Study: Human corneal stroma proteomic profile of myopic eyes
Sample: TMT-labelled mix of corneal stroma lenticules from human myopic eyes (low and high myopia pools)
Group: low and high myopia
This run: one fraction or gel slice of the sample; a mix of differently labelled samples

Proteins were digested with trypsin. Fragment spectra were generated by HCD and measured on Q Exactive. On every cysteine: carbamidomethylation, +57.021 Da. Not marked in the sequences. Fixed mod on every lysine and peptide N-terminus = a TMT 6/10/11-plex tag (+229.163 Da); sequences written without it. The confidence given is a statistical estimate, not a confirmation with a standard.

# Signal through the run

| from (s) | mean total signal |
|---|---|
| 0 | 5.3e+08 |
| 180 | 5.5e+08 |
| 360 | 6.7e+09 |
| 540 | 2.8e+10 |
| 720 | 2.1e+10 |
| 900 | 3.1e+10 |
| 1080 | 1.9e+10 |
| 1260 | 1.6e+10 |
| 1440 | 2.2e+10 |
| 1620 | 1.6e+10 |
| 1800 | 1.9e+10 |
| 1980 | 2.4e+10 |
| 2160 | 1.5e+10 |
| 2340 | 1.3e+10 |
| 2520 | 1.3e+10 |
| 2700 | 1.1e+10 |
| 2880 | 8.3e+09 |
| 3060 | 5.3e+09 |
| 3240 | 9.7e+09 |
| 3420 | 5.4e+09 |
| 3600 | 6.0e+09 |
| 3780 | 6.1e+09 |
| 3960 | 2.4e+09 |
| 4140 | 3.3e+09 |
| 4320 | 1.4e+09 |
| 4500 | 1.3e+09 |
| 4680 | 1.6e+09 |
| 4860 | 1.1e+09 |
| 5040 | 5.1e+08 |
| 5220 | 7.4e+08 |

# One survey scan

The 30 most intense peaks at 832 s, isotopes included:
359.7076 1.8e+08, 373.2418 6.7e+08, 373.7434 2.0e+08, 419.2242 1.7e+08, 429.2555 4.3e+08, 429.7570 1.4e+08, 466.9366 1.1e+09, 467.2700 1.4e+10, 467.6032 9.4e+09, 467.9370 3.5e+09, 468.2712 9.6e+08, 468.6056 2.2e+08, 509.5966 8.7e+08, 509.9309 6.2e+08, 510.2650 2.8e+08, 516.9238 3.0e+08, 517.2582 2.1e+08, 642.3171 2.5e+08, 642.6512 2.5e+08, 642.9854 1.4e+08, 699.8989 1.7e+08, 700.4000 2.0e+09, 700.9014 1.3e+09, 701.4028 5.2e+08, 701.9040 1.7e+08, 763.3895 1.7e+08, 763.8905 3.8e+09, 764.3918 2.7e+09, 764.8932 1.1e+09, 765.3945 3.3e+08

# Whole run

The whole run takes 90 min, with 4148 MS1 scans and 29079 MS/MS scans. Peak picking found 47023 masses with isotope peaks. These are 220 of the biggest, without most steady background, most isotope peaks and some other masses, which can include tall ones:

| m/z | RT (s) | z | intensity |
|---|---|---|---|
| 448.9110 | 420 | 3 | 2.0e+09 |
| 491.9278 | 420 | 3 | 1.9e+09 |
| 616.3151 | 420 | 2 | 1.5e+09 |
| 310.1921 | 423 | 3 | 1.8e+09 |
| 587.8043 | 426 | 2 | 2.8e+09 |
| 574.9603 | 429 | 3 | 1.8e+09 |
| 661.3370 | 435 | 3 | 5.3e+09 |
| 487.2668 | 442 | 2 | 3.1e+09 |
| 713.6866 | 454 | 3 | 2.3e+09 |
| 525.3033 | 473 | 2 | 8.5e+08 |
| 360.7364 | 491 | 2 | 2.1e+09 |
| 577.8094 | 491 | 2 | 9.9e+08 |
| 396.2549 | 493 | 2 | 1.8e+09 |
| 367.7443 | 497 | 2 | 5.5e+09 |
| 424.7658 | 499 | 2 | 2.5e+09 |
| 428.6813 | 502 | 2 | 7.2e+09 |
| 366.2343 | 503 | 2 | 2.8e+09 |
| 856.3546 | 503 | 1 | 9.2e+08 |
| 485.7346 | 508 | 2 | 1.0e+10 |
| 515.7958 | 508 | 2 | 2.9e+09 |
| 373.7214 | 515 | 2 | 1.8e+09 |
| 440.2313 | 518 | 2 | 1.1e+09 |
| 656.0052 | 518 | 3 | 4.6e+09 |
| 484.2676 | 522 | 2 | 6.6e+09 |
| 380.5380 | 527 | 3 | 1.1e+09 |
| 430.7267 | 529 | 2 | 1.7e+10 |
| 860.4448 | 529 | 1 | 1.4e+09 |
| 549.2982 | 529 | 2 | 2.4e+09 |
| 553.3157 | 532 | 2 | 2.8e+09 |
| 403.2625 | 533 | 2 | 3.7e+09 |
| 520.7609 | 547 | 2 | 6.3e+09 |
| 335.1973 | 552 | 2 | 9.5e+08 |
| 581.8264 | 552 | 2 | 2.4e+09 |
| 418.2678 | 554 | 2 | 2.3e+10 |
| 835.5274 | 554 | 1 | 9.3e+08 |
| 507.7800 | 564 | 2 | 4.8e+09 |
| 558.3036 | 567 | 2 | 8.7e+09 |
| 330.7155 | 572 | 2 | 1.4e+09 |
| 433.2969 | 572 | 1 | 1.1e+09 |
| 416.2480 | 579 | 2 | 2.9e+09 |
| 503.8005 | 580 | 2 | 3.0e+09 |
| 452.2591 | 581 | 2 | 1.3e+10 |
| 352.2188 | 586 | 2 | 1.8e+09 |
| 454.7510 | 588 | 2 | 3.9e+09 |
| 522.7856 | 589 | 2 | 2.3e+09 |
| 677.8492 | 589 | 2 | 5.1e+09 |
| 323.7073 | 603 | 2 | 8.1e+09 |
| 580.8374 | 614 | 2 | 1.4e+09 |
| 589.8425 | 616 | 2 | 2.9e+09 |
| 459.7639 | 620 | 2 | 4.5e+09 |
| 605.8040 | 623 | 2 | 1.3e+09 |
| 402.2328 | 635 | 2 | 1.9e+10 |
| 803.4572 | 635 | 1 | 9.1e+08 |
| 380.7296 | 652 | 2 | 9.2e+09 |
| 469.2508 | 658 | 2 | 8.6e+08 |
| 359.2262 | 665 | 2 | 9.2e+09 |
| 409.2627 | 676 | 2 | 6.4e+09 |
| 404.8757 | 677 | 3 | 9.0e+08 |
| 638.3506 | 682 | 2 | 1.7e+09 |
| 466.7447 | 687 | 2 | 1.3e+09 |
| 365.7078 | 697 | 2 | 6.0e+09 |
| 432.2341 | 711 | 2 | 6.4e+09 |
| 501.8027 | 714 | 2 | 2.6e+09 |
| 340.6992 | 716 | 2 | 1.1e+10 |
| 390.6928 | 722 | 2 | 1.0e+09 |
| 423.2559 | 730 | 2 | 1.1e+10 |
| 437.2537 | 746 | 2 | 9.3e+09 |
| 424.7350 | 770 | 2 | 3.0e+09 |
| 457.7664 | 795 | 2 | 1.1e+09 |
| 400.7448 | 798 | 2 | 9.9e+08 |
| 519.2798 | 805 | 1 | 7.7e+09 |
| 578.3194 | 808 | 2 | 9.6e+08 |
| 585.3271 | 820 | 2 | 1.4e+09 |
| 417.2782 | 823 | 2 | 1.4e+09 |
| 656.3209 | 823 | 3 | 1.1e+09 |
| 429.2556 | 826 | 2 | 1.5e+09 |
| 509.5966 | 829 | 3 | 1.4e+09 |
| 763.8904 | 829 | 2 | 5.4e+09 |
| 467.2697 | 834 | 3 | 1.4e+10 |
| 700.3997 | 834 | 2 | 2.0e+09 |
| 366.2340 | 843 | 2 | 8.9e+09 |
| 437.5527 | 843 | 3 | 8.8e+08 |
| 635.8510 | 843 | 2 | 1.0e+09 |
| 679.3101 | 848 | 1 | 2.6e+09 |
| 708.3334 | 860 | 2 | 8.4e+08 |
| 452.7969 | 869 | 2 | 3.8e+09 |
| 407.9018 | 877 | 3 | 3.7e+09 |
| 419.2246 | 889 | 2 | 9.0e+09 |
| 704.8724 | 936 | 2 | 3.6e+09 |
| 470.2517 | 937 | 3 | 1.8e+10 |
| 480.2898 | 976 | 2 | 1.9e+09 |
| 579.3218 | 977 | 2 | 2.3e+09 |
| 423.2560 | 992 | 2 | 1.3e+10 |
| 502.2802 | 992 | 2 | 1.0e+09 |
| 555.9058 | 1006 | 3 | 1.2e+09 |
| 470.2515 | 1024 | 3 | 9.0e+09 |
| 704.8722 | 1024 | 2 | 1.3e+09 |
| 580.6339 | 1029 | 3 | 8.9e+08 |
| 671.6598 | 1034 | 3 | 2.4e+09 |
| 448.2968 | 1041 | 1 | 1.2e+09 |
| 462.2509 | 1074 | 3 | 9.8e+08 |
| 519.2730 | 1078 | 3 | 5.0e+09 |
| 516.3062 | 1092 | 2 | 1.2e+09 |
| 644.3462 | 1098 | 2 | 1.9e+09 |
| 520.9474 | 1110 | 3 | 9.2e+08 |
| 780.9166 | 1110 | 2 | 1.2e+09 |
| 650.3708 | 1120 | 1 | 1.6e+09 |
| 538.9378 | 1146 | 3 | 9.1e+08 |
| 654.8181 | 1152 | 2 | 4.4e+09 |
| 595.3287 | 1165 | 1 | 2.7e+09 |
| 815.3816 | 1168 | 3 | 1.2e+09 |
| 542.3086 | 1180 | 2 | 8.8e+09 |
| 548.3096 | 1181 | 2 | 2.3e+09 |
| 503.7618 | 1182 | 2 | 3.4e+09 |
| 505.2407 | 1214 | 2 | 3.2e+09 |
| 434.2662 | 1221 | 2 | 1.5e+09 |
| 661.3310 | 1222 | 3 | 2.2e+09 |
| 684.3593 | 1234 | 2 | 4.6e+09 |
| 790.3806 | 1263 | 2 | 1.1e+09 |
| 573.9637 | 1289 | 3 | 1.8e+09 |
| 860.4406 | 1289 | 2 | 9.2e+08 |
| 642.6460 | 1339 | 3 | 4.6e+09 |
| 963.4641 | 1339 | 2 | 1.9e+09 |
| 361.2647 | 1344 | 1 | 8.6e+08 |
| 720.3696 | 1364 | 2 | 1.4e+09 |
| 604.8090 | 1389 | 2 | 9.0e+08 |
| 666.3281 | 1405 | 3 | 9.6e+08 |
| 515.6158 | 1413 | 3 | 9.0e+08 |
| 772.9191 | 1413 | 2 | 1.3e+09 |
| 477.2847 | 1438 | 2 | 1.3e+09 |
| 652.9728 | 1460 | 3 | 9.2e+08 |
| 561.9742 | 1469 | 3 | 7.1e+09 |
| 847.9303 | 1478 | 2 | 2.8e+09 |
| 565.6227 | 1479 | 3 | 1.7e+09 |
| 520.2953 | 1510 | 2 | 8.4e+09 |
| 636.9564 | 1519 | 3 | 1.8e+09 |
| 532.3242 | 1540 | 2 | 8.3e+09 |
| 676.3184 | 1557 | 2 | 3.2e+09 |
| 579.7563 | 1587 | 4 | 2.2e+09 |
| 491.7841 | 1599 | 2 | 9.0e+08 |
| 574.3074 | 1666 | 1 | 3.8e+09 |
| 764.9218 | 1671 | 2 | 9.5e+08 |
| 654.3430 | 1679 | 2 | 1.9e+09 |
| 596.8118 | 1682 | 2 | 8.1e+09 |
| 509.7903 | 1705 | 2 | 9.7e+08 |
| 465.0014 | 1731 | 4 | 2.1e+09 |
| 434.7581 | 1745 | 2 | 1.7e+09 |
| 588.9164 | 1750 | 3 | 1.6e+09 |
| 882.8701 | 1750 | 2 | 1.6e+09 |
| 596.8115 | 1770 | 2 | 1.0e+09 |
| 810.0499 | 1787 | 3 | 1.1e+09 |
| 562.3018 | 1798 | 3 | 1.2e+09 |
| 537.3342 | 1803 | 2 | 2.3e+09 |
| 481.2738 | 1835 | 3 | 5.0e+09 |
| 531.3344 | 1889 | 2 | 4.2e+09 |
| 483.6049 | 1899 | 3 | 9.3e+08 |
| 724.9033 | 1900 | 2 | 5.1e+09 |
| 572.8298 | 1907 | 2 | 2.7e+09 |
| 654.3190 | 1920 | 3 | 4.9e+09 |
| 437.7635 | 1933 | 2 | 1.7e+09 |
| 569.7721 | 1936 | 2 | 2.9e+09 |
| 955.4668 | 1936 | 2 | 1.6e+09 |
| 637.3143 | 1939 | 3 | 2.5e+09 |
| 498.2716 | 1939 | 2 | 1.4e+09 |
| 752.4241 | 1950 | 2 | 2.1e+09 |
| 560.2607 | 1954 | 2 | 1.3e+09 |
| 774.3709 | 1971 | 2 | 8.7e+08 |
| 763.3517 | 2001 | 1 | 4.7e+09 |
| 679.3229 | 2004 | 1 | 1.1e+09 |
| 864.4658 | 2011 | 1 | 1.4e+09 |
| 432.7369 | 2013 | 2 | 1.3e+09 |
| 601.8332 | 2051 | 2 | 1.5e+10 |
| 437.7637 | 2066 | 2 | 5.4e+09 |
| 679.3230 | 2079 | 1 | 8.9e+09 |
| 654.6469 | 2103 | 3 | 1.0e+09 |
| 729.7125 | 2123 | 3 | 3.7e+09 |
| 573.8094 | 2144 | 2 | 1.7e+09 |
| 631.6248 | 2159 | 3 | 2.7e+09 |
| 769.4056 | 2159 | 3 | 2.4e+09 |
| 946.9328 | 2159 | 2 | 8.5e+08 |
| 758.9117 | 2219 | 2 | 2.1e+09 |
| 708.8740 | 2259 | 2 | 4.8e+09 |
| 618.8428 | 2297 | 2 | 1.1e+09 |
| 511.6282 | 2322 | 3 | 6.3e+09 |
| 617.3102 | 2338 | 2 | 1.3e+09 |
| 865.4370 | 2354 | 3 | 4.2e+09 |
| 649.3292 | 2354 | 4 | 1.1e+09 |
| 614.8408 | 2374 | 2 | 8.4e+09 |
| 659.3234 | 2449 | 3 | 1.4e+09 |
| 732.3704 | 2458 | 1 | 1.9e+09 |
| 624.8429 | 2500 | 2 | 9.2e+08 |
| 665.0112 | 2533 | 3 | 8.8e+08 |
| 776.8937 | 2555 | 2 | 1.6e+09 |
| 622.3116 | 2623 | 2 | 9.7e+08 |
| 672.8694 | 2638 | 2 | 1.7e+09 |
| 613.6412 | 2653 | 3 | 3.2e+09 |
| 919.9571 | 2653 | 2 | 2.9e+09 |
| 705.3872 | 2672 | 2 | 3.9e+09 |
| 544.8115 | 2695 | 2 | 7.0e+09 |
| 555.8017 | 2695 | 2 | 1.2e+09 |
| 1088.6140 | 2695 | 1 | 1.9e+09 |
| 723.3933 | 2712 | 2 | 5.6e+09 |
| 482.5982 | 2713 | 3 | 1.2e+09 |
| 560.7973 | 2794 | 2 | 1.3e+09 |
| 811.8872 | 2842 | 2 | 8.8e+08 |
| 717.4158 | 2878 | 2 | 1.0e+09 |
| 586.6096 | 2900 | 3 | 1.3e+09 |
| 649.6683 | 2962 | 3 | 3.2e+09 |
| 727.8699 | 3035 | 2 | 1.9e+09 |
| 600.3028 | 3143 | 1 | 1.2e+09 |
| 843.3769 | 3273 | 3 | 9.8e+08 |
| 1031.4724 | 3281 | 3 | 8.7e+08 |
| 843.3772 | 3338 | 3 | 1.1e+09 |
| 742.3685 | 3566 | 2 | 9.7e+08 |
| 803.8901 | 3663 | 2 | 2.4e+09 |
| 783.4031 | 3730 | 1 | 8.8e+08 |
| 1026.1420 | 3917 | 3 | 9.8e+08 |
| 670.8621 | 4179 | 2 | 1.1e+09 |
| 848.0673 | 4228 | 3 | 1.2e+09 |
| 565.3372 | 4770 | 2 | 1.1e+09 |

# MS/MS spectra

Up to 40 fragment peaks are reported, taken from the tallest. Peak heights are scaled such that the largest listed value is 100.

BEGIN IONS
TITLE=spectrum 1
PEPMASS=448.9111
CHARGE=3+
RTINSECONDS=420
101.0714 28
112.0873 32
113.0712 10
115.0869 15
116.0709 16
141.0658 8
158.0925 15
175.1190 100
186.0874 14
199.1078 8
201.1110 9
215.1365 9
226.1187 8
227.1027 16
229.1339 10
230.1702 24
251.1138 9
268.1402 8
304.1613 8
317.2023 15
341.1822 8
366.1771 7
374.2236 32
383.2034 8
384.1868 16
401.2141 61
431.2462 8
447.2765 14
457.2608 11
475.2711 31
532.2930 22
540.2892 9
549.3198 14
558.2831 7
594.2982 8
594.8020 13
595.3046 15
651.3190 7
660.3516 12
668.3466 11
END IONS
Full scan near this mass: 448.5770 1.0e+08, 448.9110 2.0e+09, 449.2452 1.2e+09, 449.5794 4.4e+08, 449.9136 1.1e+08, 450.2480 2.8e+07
Plausible peptides:
- SGTGQQRPER (prob. 99%)
Identified fragments: 175.1190 [y1], 304.1613 [y2], 401.2141 [y3], 201.1110 [y3(2+)], 317.2023 [b1], 374.2236 [b2], 475.2711 [b3], 532.2930 [b4], 660.3516 [b5], 158.0925 [y1-17], 383.2034 [y3-18], 384.1868 [y3-17], 540.2892 [y4-17], 668.3466 [y5-17], 457.2608 [b3-18], 447.2765 [a3], 186.0874 [internal GQ], 199.1078 [internal PE-28], 227.1027 [internal PE], 101.0714 [imm Q], 112.0873 [imm R-17], 230.1702 [cleaved tag]

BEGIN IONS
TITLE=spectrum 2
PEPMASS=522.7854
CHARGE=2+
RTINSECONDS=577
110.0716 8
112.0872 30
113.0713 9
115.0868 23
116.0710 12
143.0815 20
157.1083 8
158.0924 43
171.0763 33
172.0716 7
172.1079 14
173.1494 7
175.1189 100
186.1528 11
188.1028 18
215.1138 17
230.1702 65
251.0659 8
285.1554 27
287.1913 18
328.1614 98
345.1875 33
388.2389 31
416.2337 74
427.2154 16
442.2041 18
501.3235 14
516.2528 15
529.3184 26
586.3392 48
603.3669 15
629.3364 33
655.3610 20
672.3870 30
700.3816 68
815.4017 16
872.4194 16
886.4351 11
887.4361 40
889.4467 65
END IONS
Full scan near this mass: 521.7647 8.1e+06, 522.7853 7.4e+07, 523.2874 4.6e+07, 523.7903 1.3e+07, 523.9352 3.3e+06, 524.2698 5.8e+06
Plausible peptides:
- GEIGNP(ox)GR (prob. 75%)
Identified fragments: 175.1189 [y1], 345.1875 [y3], 516.2528 [y5], 629.3364 [y6], 287.1913 [b1], 416.2337 [b2], 529.3184 [b3], 586.3392 [b4], 700.3816 [b5], 157.1083 [y1-18], 158.0924 [y1-17], 215.1138 [y2-17], 328.1614 [y3-17], 442.2041 [y4-17], 388.2389 [a2], 501.3235 [a3], 672.3870 [a5], 143.0815 [internal P(ox)G-28], 171.0763 [internal P(ox)G], 172.0716 [internal GN], 285.1554 [internal IGN], 112.0872 [imm R-17], 230.1702 [cleaved tag]

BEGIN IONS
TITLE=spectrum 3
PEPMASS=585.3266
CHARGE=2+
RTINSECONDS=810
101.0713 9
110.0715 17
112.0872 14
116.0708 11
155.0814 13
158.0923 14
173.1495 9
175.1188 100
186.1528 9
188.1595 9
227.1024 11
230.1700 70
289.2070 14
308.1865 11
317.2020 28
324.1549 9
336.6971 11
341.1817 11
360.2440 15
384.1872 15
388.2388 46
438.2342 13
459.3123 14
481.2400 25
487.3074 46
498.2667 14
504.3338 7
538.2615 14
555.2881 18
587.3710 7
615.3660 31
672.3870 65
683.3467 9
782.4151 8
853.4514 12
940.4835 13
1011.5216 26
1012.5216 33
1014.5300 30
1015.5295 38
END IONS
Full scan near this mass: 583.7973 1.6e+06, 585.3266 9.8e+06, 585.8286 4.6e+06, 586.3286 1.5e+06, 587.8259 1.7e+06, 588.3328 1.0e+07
Plausible peptides:
- SAVQGPPER (prob. 99%)
Identified fragments: 175.1188 [y1], 498.2667 [y4], 555.2881 [y5], 683.3467 [y6], 782.4151 [y7], 853.4514 [y8], 317.2020 [b1], 388.2388 [b2], 487.3074 [b3], 615.3660 [b4], 672.3870 [b5], 158.0923 [y1-17], 384.1872 [y3-17], 481.2400 [y4-17], 538.2615 [y5-17], 289.2070 [a1], 360.2440 [a2], 459.3123 [a3], 587.3710 [a4], 155.0814 [internal GP], 227.1024 [internal PE], 324.1549 [internal PPE], 101.0713 [imm Q], 112.0872 [imm R-17], 230.1700 [cleaved tag]

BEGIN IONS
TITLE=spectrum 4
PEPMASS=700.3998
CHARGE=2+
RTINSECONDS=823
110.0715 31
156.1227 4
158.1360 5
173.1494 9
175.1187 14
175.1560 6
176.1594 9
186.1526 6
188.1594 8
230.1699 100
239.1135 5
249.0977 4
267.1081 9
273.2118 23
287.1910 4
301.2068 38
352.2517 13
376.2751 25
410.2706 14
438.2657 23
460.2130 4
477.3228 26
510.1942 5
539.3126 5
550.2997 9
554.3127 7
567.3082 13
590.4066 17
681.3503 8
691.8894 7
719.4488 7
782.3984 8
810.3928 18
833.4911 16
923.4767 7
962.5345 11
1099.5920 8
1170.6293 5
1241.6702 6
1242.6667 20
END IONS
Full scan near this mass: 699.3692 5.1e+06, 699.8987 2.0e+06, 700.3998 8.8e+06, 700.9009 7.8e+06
Plausible peptides:
- AHENEITK (prob. 99%)
Identified fragments: 376.2751 [y1], 477.3228 [y2], 590.4066 [y3], 719.4488 [y4], 833.4911 [y5], 962.5345 [y6], 1099.5920 [y7], 550.2997 [y7(2+)], 301.2068 [b1], 438.2657 [b2], 567.3082 [b3], 681.3503 [b4], 810.3928 [b5], 923.4767 [b6], 273.2118 [a1], 410.2706 [a2], 539.3126 [a3], 782.3984 [a5], 691.8894 [precursor-17(2+)], 239.1135 [internal HE-28], 249.0977 [internal HE-18], 267.1081 [internal HE], 510.1942 [internal HENE], 110.0715 [imm H], 230.1699 [cleaved tag]

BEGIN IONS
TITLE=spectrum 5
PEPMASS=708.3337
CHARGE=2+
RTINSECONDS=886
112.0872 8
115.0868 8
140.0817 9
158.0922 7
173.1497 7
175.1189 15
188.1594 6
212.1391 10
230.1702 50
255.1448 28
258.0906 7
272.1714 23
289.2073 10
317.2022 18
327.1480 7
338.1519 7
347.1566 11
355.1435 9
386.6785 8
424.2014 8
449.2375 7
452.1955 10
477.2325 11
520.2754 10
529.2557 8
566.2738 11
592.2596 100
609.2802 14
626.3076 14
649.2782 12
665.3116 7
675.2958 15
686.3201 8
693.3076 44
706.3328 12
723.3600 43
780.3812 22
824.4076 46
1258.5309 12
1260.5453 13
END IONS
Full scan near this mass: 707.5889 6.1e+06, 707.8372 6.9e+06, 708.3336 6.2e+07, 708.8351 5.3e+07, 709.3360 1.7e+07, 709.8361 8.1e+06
Plausible peptides:
- SCDTPPPCPR (prob. 99%)
Identified fragments: 175.1189 [y1], 272.1714 [y2], 529.2557 [y4], 626.3076 [y5], 723.3600 [y6], 824.4076 [y7], 317.2022 [b1], 477.2325 [b2], 592.2596 [b3], 693.3076 [b4], 158.0922 [y1-17], 255.1448 [y2-17], 609.2802 [y5-17], 706.3328 [y6-17], 675.2958 [b4-18], 289.2073 [a1], 449.2375 [a2], 665.3116 [a4], 258.0906 [internal PC], 355.1435 [internal PPC], 452.1955 [internal PPPC], 112.0872 [imm R-17], 230.1702 [cleaved tag]

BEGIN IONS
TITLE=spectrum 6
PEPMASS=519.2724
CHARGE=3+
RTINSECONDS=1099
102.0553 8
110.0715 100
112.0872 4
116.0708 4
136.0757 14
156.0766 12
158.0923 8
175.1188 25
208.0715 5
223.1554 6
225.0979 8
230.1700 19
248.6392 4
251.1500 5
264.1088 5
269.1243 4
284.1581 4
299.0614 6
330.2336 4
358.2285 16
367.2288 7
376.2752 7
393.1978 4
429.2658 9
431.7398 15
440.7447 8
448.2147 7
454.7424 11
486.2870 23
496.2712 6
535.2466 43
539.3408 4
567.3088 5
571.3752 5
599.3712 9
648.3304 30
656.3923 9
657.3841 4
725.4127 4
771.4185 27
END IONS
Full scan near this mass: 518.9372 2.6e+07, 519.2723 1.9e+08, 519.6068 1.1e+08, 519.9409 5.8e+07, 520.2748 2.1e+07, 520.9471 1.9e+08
Plausible peptides:
- QAGLGN(deam)HLSGSER (prob. 99%)
Identified fragments: 175.1188 [y1], 448.2147 [y4], 535.2466 [y5], 648.3304 [y6], 393.1978 [y7(2+)], 358.2285 [b1], 429.2658 [b2], 486.2870 [b3], 599.3712 [b4], 656.3923 [b5], 771.4185 [b6], 454.7424 [b7(2+)], 158.0923 [y1-17], 330.2336 [a1], 571.3752 [a4], 223.1554 [internal HL-28], 251.1500 [internal HL], 102.0553 [imm E], 110.0715 [imm H], 112.0872 [imm R-17], 230.1700 [cleaved tag]

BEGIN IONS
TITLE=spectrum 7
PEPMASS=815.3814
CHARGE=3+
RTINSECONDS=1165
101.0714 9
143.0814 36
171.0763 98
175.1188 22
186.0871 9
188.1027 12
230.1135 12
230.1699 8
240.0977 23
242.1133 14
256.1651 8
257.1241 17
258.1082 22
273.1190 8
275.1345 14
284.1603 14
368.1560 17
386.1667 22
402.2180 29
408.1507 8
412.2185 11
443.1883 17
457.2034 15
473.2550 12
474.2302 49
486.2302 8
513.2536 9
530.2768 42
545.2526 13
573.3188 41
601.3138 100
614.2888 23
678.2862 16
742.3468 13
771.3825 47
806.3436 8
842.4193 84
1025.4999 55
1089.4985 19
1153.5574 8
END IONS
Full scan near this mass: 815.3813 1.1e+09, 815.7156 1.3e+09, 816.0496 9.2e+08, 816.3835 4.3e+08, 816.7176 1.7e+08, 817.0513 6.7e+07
Plausible peptides:
- GDAGAP(ox)GAP(ox)GSQGAP(ox)GLQGM(ox)P(ox)GER (prob. 40%)
Identified fragments: 175.1188 [y1], 474.2302 [y4], 678.2862 [y6], 806.3436 [y7], 1089.4985 [y10], 545.2526 [y10(2+)], 402.2180 [b2], 473.2550 [b3], 530.2768 [b4], 601.3138 [b5], 771.3825 [b7], 842.4193 [b8], 457.2034 [y4-17], 614.2888 [y6-64], 742.3468 [y7-64], 1025.4999 [y10-64], 513.2536 [y10-64(2+)], 1153.5574 [y12-64], 573.3188 [a5], 143.0814 [internal P(ox)G-28], 171.0763 [internal P(ox)G], 186.0871 [internal QG], 240.0977 [internal P(ox)GS-18], 242.1133 [internal GAP(ox)], 257.1241 [internal QGA], 258.1082 [internal P(ox)GS], 273.1190 [internal GSQ], 284.1603 [internal P(ox)GL], 386.1667 [internal P(ox)GSQ], 412.2185 [internal P(ox)GLQ], 443.1883 [internal P(ox)GSQG], 101.0714 [imm Q], 230.1699 [cleaved tag]

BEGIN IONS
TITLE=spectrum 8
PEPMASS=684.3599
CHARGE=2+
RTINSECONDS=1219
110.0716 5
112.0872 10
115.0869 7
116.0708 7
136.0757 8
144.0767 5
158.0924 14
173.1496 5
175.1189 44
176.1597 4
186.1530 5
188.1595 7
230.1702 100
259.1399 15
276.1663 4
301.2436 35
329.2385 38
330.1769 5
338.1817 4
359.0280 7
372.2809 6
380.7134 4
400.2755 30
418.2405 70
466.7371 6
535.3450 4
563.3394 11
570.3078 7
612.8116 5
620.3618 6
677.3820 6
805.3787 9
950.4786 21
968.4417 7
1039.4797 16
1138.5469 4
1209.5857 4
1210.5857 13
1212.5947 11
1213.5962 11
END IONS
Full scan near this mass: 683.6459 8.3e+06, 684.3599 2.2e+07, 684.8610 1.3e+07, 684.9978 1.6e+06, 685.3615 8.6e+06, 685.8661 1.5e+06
Plausible peptides:
- VAYGGTGDAATR (prob. 99%)
Identified fragments: 175.1189 [y1], 276.1663 [y2], 418.2405 [y4], 805.3787 [y9], 968.4417 [y10], 1039.4797 [y11], 329.2385 [b1], 400.2755 [b2], 563.3394 [b3], 620.3618 [b4], 677.3820 [b5], 950.4786 [b8], 158.0924 [y1-17], 259.1399 [y2-17], 330.1769 [y3-17], 301.2436 [a1], 372.2809 [a2], 535.3450 [a3], 112.0872 [imm R-17], 136.0757 [imm Y], 230.1702 [cleaved tag]

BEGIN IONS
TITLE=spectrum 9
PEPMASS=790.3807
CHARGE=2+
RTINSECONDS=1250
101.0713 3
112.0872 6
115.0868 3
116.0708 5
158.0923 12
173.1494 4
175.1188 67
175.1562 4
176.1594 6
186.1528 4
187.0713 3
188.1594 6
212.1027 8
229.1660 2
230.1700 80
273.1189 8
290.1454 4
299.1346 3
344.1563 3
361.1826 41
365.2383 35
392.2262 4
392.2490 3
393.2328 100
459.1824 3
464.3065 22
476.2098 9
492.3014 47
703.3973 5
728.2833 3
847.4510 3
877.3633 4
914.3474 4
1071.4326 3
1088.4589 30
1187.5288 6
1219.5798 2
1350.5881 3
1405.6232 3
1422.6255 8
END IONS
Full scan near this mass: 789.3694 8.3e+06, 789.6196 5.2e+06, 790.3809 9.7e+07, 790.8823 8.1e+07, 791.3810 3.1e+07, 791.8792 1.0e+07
Plausible peptides:
- YVPNSGQEDADR (prob. 99%)
Identified fragments: 175.1188 [y1], 290.1454 [y2], 361.1826 [y3], 476.2098 [y4], 877.3633 [y8], 1088.4589 [y10], 1187.5288 [y11], 393.2328 [b1], 492.3014 [b2], 703.3973 [b4], 847.4510 [b6], 1219.5798 [b9], 158.0923 [y1-17], 273.1189 [y2-17], 344.1563 [y3-17], 459.1824 [y4-17], 1071.4326 [y10-17], 365.2383 [a1], 464.3065 [a2], 187.0713 [internal DA], 212.1027 [internal PN], 299.1346 [internal PNS], 101.0713 [imm Q], 112.0872 [imm R-17], 230.1700 [cleaved tag]

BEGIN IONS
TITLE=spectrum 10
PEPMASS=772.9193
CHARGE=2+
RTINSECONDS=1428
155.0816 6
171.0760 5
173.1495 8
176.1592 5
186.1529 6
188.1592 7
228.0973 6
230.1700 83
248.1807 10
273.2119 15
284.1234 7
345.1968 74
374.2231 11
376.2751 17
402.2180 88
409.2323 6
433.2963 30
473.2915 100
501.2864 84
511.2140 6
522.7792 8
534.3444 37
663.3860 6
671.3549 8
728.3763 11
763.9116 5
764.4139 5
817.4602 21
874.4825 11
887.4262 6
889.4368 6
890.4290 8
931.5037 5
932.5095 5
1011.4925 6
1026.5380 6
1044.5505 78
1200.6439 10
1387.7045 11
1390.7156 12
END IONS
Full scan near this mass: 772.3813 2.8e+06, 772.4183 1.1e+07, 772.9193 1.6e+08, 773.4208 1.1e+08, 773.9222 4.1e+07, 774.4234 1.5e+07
Plausible peptides:
- DGVP(ox)GGPGETGK (prob. 90%)
Identified fragments: 376.2751 [y1], 433.2963 [y2], 534.3444 [y3], 663.3860 [y4], 817.4602 [y6], 409.2323 [y6(2+)], 874.4825 [y7], 931.5037 [y8], 1044.5505 [y9], 522.7792 [y9(2+)], 1200.6439 [y11], 345.1968 [b1], 402.2180 [b2], 501.2864 [b3], 671.3549 [b5], 728.3763 [b6], 1011.4925 [b9], 1026.5380 [y9-18], 374.2231 [a2], 473.2915 [a3], 763.9116 [precursor-18(2+)], 155.0816 [internal GP], 171.0760 [internal P(ox)G], 228.0973 [internal P(ox)GG], 284.1234 [internal PGE], 511.2140 [internal P(ox)GGPGE], 230.1700 [cleaved tag], 764.4139 [precursor-18(2+) iso1], 932.5095 [y8 iso1]

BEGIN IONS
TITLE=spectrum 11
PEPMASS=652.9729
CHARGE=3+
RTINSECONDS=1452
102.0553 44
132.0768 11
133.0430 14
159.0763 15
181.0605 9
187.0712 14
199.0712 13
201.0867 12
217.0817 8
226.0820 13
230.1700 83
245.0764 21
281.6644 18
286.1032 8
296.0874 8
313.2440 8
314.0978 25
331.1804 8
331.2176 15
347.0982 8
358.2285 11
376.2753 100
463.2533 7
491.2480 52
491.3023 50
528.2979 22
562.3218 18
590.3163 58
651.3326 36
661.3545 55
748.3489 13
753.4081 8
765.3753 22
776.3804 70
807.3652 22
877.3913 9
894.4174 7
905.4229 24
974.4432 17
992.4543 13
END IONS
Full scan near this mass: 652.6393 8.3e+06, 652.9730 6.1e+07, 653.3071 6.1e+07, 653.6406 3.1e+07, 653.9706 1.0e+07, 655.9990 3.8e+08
Plausible peptides:
- TCVADESAENCDK (prob. 99%)
Identified fragments: 376.2753 [y1], 491.3023 [y2], 651.3326 [y3], 765.3753 [y4], 894.4174 [y5], 331.2176 [b1], 491.2480 [b2], 590.3163 [b3], 661.3545 [b4], 776.3804 [b5], 905.4229 [b6], 992.4543 [b7], 748.3489 [y4-17], 877.3913 [y5-17], 974.4432 [b7-18], 463.2533 [a2], 562.3218 [a3], 159.0763 [internal SA], 187.0712 [internal AD], 199.0712 [internal ES-18], 201.0867 [internal AE], 217.0817 [internal ES], 245.0764 [internal DE], 102.0553 [imm E], 133.0430 [imm C(cam)], 230.1700 [cleaved tag]

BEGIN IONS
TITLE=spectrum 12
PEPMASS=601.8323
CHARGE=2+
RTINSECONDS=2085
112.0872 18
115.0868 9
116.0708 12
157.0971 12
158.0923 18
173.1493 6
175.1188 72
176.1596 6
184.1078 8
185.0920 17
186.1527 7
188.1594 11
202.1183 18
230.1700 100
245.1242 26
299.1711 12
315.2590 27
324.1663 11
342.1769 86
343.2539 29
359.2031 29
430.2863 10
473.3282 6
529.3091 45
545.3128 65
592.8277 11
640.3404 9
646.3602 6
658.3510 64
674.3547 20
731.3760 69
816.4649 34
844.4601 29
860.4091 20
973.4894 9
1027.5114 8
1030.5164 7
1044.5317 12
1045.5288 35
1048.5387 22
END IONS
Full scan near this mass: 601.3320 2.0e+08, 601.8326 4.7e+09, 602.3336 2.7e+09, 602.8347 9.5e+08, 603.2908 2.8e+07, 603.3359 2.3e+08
Plausible peptides:
- LSDEGLPSR (prob. 99%)
Identified fragments: 175.1188 [y1], 359.2031 [y3], 529.3091 [y5], 658.3510 [y6], 860.4091 [y8], 343.2539 [b1], 430.2863 [b2], 545.3128 [b3], 674.3547 [b4], 731.3760 [b5], 844.4601 [b6], 158.0923 [y1-17], 245.1242 [y2-17], 342.1769 [y3-17], 640.3404 [y6-18], 315.2590 [a1], 646.3602 [a4], 816.4649 [a6], 592.8277 [precursor-18(2+)], 157.0971 [internal PS-28], 185.0920 [internal PS], 112.0872 [imm R-17], 230.1700 [cleaved tag]

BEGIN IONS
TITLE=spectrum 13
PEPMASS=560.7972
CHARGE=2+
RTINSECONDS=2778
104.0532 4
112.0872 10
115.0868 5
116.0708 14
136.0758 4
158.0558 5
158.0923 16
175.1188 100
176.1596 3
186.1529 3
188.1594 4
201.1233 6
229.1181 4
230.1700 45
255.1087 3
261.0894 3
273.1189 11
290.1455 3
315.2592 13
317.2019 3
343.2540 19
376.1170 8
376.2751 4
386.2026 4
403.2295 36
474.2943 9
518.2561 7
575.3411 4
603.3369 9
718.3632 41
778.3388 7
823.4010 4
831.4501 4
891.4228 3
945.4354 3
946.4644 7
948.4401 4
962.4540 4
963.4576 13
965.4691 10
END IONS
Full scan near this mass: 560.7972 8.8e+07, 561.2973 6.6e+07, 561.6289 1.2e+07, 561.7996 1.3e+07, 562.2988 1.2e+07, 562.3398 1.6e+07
Plausible peptides:
- LMEDLDR (prob. 99%)
Identified fragments: 175.1188 [y1], 290.1455 [y2], 403.2295 [y3], 518.2561 [y4], 778.3388 [y6], 343.2540 [b1], 474.2943 [b2], 603.3369 [b3], 718.3632 [b4], 831.4501 [b5], 158.0923 [y1-17], 273.1189 [y2-17], 386.2026 [y3-17], 315.2592 [a1], 575.3411 [a3], 201.1233 [internal DL-28], 229.1181 [internal DL], 261.0894 [internal ME], 376.1170 [internal MED], 104.0532 [imm M], 112.0872 [imm R-17], 230.1700 [cleaved tag]

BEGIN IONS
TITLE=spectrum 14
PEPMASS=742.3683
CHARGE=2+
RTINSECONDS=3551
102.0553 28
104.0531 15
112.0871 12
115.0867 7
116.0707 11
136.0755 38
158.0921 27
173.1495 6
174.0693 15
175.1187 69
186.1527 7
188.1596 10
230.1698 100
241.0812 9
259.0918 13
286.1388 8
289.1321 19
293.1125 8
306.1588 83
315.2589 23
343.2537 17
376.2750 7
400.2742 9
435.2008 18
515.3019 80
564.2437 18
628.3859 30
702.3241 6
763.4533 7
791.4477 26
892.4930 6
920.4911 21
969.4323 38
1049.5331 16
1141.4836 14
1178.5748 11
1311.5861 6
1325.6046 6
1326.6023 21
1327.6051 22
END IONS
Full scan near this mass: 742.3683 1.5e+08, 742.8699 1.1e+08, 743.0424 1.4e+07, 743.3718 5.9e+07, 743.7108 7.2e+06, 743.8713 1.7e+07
Plausible peptides:
- LGDLYEEEMR (prob. 99%)
Identified fragments: 175.1187 [y1], 306.1588 [y2], 435.2008 [y3], 564.2437 [y4], 969.4323 [y7], 1141.4836 [y9], 343.2537 [b1], 400.2742 [b2], 515.3019 [b3], 628.3859 [b4], 791.4477 [b5], 920.4911 [b6], 1049.5331 [b7], 1178.5748 [b8], 158.0921 [y1-17], 289.1321 [y2-17], 315.2589 [a1], 763.4533 [a5], 892.4930 [a6], 241.0812 [internal EE-18], 259.0918 [internal EE], 286.1388 [internal GDL], 293.1125 [internal YE], 102.0553 [imm E], 104.0531 [imm M], 112.0871 [imm R-17], 136.0755 [imm Y], 230.1698 [cleaved tag]

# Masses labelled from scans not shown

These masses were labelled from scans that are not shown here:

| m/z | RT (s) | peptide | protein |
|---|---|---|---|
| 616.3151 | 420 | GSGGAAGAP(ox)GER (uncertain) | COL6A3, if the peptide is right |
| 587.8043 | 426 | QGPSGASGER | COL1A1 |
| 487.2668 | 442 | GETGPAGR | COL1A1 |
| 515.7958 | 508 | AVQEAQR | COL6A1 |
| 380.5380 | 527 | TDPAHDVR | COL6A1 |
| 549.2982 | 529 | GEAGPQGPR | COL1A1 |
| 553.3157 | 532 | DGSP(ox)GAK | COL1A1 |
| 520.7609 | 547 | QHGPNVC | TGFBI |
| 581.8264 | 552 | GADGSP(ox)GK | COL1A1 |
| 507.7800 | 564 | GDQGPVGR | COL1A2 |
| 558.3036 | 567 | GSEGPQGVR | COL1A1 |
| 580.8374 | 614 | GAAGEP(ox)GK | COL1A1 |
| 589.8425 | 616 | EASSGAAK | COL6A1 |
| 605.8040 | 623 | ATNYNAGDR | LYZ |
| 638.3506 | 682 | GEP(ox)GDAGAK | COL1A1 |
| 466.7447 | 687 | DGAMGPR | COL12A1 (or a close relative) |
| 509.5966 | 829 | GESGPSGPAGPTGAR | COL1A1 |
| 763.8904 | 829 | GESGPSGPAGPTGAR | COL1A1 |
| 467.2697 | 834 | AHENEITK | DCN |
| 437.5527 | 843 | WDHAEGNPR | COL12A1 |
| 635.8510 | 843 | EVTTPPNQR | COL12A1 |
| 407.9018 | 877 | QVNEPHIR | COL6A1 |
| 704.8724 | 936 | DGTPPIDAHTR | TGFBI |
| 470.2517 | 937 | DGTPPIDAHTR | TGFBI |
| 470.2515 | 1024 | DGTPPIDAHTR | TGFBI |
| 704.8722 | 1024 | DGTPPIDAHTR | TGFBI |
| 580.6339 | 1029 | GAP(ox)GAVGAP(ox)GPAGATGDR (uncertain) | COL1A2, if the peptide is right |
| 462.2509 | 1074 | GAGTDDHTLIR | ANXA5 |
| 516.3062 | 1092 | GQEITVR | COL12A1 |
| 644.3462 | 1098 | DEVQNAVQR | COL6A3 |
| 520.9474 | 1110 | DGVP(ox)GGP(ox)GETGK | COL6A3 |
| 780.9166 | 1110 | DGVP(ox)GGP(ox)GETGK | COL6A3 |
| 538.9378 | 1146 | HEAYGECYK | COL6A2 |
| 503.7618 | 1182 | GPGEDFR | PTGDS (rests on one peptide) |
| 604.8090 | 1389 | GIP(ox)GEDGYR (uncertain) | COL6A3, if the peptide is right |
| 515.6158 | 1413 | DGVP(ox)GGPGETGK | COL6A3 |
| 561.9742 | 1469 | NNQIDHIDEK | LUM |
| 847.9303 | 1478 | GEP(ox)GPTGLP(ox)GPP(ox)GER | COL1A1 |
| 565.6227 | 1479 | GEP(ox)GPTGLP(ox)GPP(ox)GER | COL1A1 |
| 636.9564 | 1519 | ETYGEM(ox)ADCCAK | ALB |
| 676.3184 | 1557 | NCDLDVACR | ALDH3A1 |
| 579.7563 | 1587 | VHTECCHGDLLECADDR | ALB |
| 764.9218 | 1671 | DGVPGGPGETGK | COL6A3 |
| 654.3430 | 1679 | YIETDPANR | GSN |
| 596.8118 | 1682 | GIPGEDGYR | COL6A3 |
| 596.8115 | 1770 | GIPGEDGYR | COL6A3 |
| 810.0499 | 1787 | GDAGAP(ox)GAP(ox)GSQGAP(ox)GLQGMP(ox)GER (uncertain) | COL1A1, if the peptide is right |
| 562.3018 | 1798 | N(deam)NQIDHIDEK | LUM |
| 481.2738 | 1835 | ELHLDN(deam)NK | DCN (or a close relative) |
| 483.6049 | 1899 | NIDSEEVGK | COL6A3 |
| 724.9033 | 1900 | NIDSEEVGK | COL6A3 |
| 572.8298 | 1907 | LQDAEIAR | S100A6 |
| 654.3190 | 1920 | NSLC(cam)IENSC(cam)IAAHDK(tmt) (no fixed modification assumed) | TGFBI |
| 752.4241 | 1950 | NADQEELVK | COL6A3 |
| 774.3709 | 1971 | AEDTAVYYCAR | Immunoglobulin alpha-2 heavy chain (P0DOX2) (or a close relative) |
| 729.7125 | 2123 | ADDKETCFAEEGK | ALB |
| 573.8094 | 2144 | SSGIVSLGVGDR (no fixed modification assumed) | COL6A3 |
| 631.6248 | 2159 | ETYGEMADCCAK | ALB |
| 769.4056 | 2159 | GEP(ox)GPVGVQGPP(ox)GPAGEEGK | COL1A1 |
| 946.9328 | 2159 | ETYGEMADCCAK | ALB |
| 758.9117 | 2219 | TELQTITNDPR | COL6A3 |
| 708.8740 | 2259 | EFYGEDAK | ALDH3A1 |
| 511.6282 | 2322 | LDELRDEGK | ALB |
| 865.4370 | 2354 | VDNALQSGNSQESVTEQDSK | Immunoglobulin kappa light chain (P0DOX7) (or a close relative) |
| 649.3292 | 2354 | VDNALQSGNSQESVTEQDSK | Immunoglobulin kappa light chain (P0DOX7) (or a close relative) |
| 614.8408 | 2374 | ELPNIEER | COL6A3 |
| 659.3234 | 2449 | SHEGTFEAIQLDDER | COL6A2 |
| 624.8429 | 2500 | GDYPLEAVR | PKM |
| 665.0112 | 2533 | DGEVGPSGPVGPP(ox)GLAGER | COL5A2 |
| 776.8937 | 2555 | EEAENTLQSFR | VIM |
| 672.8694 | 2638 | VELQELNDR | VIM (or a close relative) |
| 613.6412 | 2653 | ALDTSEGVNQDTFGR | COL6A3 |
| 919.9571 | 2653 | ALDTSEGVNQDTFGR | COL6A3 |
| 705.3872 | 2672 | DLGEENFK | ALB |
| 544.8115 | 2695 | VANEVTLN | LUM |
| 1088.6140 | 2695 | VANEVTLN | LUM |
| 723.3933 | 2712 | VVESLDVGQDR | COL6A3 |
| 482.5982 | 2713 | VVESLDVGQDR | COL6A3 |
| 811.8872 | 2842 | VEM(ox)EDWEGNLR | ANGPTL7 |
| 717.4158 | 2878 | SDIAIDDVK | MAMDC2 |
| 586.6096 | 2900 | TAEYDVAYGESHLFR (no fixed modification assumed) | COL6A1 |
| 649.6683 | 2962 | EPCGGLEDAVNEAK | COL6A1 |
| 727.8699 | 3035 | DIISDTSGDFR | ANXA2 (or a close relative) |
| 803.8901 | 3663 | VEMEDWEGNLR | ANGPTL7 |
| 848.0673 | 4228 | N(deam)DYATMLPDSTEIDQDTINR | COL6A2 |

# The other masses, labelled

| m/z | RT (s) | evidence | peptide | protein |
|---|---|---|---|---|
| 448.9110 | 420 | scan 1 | SGTGQQRPER | COL6A1 |
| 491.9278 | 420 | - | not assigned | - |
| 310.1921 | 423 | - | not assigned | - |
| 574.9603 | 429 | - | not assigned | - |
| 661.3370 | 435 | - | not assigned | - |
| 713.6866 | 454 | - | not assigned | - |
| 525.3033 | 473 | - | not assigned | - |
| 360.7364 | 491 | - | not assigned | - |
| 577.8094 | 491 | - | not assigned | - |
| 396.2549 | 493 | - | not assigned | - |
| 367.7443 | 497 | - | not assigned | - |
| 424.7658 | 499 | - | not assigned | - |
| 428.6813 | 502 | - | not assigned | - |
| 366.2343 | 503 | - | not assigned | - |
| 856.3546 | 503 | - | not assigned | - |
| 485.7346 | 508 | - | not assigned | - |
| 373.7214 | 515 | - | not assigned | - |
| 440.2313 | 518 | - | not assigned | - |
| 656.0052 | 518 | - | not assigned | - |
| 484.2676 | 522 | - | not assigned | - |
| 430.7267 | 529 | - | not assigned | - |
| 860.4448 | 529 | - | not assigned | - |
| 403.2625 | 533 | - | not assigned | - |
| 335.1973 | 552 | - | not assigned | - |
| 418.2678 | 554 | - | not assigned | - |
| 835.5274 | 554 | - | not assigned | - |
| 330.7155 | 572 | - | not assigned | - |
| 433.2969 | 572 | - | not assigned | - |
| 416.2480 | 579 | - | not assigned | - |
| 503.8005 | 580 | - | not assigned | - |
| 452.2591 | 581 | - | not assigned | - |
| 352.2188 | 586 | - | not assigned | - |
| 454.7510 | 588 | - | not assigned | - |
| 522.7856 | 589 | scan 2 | GEIGNP(ox)GR (uncertain) | COL1A2, if the peptide is right |
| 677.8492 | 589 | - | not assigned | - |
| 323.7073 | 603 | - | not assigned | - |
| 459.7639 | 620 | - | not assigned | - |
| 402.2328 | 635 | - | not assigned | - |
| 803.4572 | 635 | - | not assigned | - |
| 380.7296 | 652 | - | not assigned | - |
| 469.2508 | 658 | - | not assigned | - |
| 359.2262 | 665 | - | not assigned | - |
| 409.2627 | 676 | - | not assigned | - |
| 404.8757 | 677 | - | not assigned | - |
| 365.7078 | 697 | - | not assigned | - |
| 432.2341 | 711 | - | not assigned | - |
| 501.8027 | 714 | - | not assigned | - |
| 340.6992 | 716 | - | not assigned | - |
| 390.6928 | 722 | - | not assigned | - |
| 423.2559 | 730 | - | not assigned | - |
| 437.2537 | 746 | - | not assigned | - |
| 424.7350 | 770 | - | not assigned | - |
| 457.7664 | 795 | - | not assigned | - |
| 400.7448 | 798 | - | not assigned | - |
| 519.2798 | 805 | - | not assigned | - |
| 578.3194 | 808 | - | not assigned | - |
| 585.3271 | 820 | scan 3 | SAVQGPPER | IGHA1 (or a close relative) |
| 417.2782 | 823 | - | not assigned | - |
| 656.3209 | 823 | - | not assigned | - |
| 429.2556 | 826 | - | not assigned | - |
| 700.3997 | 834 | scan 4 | AHENEITK | DCN |
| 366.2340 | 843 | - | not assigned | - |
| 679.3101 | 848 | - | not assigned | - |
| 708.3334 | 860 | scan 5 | SCDTPPPCPR | IGHG3 |
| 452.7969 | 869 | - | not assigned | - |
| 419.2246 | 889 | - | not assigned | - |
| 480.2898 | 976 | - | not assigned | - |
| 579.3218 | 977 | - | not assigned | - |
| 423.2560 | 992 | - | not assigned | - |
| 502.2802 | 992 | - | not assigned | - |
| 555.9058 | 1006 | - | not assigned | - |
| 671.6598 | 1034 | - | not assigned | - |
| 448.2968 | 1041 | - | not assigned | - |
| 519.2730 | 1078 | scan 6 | QAGLGN(deam)HLSGSER | TGFBI |
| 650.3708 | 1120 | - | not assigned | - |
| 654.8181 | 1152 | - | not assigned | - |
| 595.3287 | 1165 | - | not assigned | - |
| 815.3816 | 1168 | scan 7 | GDAGAP(ox)GAP(ox)GSQGAP(ox)GLQGM(ox)P(ox)GER (only a guess) | COL1A1, if the peptide is right |
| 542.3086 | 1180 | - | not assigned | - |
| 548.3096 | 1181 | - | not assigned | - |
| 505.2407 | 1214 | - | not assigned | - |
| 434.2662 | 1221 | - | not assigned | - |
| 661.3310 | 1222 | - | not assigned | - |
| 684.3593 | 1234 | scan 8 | VAYGGTGDAATR | ALDH3A1 |
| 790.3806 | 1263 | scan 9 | YVPNSGQEDADR | THBS4 |
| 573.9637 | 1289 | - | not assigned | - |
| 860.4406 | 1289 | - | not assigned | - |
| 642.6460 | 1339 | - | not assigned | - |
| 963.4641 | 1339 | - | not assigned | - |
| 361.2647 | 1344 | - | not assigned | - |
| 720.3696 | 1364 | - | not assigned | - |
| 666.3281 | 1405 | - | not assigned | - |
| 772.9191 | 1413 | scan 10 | DGVP(ox)GGPGETGK | COL6A3 |
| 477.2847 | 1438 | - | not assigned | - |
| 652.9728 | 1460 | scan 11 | TCVADESAENCDK | ALB |
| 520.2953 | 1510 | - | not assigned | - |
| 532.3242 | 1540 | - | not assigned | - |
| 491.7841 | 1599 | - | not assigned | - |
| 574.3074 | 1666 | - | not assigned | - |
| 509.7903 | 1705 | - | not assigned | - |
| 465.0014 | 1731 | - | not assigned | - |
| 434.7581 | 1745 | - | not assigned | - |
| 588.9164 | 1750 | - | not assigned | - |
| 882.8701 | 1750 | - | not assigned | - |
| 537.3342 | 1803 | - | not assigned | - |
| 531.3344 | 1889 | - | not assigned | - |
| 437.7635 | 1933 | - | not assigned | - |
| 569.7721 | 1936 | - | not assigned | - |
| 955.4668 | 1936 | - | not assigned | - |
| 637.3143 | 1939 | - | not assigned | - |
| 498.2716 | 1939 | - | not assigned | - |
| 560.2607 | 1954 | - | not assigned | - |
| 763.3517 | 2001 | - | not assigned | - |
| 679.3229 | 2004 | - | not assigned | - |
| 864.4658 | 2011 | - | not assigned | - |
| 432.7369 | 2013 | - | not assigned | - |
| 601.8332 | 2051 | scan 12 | LSDEGLPSR | KERA |
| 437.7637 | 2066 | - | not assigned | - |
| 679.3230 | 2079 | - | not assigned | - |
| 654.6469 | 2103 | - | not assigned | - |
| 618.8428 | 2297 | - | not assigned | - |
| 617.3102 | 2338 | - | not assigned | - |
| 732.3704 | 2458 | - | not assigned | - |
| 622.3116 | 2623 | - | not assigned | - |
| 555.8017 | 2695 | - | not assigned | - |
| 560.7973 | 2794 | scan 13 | LMEDLDR | S100A6 |
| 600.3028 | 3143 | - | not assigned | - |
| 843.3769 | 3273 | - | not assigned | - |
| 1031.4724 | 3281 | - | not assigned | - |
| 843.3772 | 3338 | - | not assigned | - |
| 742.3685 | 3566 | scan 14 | LGDLYEEEMR | VIM |
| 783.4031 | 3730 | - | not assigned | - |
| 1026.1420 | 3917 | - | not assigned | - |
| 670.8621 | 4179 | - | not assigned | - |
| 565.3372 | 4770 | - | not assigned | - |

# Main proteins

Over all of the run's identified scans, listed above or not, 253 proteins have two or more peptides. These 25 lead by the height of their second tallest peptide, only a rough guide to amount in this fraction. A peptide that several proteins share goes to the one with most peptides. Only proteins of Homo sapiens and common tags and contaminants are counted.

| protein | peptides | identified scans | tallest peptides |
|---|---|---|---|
| Collagen alpha-3(VI) chain (COL6A3, P12111) | 60 | 155 | 8.4e+09 8.1e+09 5.6e+09 |
| Lumican (LUM, P51884) | 8 | 51 | 7.1e+09 7.0e+09 3.0e+08 |
| Transforming growth factor-beta-induced protein ig-h3 (TGFBI, Q15582) | 21 | 108 | 1.8e+10 6.3e+09 5.0e+09 |
| Collagen alpha-1(I) chain (COL1A1, P02452) | 27 | 79 | 8.7e+09 5.4e+09 3.1e+09 |
| Decorin (DCN, P07585) | 6 | 32 | 1.4e+10 5.0e+09 1.2e+08 |
| Aldehyde dehydrogenase, dimeric NADP-preferring (ALDH3A1, P30838) | 11 | 20 | 4.8e+09 4.6e+09 3.2e+09 |
| Albumin (ALB, P02768) | 18 | 70 | 6.3e+09 3.9e+09 3.7e+09 |
| Collagen alpha-1(VI) chain (COL6A1, P12109) | 28 | 79 | 3.7e+09 3.2e+09 2.9e+09 |
| Collagen alpha-2(I) chain (COL1A2, P08123) | 17 | 38 | 4.8e+09 2.3e+09 1.8e+09 |
| Keratocan (KERA, O60938) | 8 | 24 | 1.5e+10 2.1e+09 6.4e+07 |
| Annexin A2 (ANXA2, P07355) | 6 | 19 | 2.0e+09 1.9e+09 1.1e+09 |
| Vimentin (VIM, P08670) | 17 | 45 | 1.7e+09 1.6e+09 9.7e+08 |
| Protein S100-A6 (S100A6, P06703) | 2 | 6 | 2.7e+09 1.3e+09 |
| Collagen alpha-2(VI) chain (COL6A2, P12110) | 25 | 70 | 1.4e+09 1.2e+09 9.1e+08 |
| Collagen alpha-1(XII) chain (COL12A1, Q99715) | 39 | 68 | 1.3e+09 1.2e+09 1.0e+09 |
| Thrombospondin-4 (THBS4, P35443) | 18 | 33 | 1.1e+09 6.1e+08 3.7e+08 |
| Angiopoietin-related protein 7 (ANGPTL7, O43827) | 5 | 24 | 2.4e+09 6.0e+08 2.9e+08 |
| Serotransferrin (TF, P02787) | 13 | 25 | 6.8e+08 5.9e+08 3.0e+08 |
| MAM domain-containing protein 2 (MAMDC2, Q7Z304) | 7 | 15 | 1.0e+09 4.7e+08 4.2e+08 |
| Collagen alpha-2(V) chain (COL5A2, P05997) | 10 | 17 | 8.8e+08 4.5e+08 3.6e+08 |
| Galectin-1 (LGALS1, P09382) | 3 | 6 | 5.6e+08 4.5e+08 1.7e+07 |
| Immunoglobulin lambda-1 light chain (P0DOX8) (or a close relative) | 5 | 7 | 7.6e+08 4.4e+08 7.6e+07 |
| Actin, cytoplasmic 2 (ACTG1, P63261) | 4 | 10 | 1.2e+09 4.0e+08 3.9e+08 |
| Gelsolin (GSN, P06396) | 14 | 22 | 1.9e+09 3.7e+08 3.7e+08 |
| Pyruvate kinase PKM (PKM, P14618) | 6 | 10 | 9.2e+08 3.6e+08 3.8e+07 |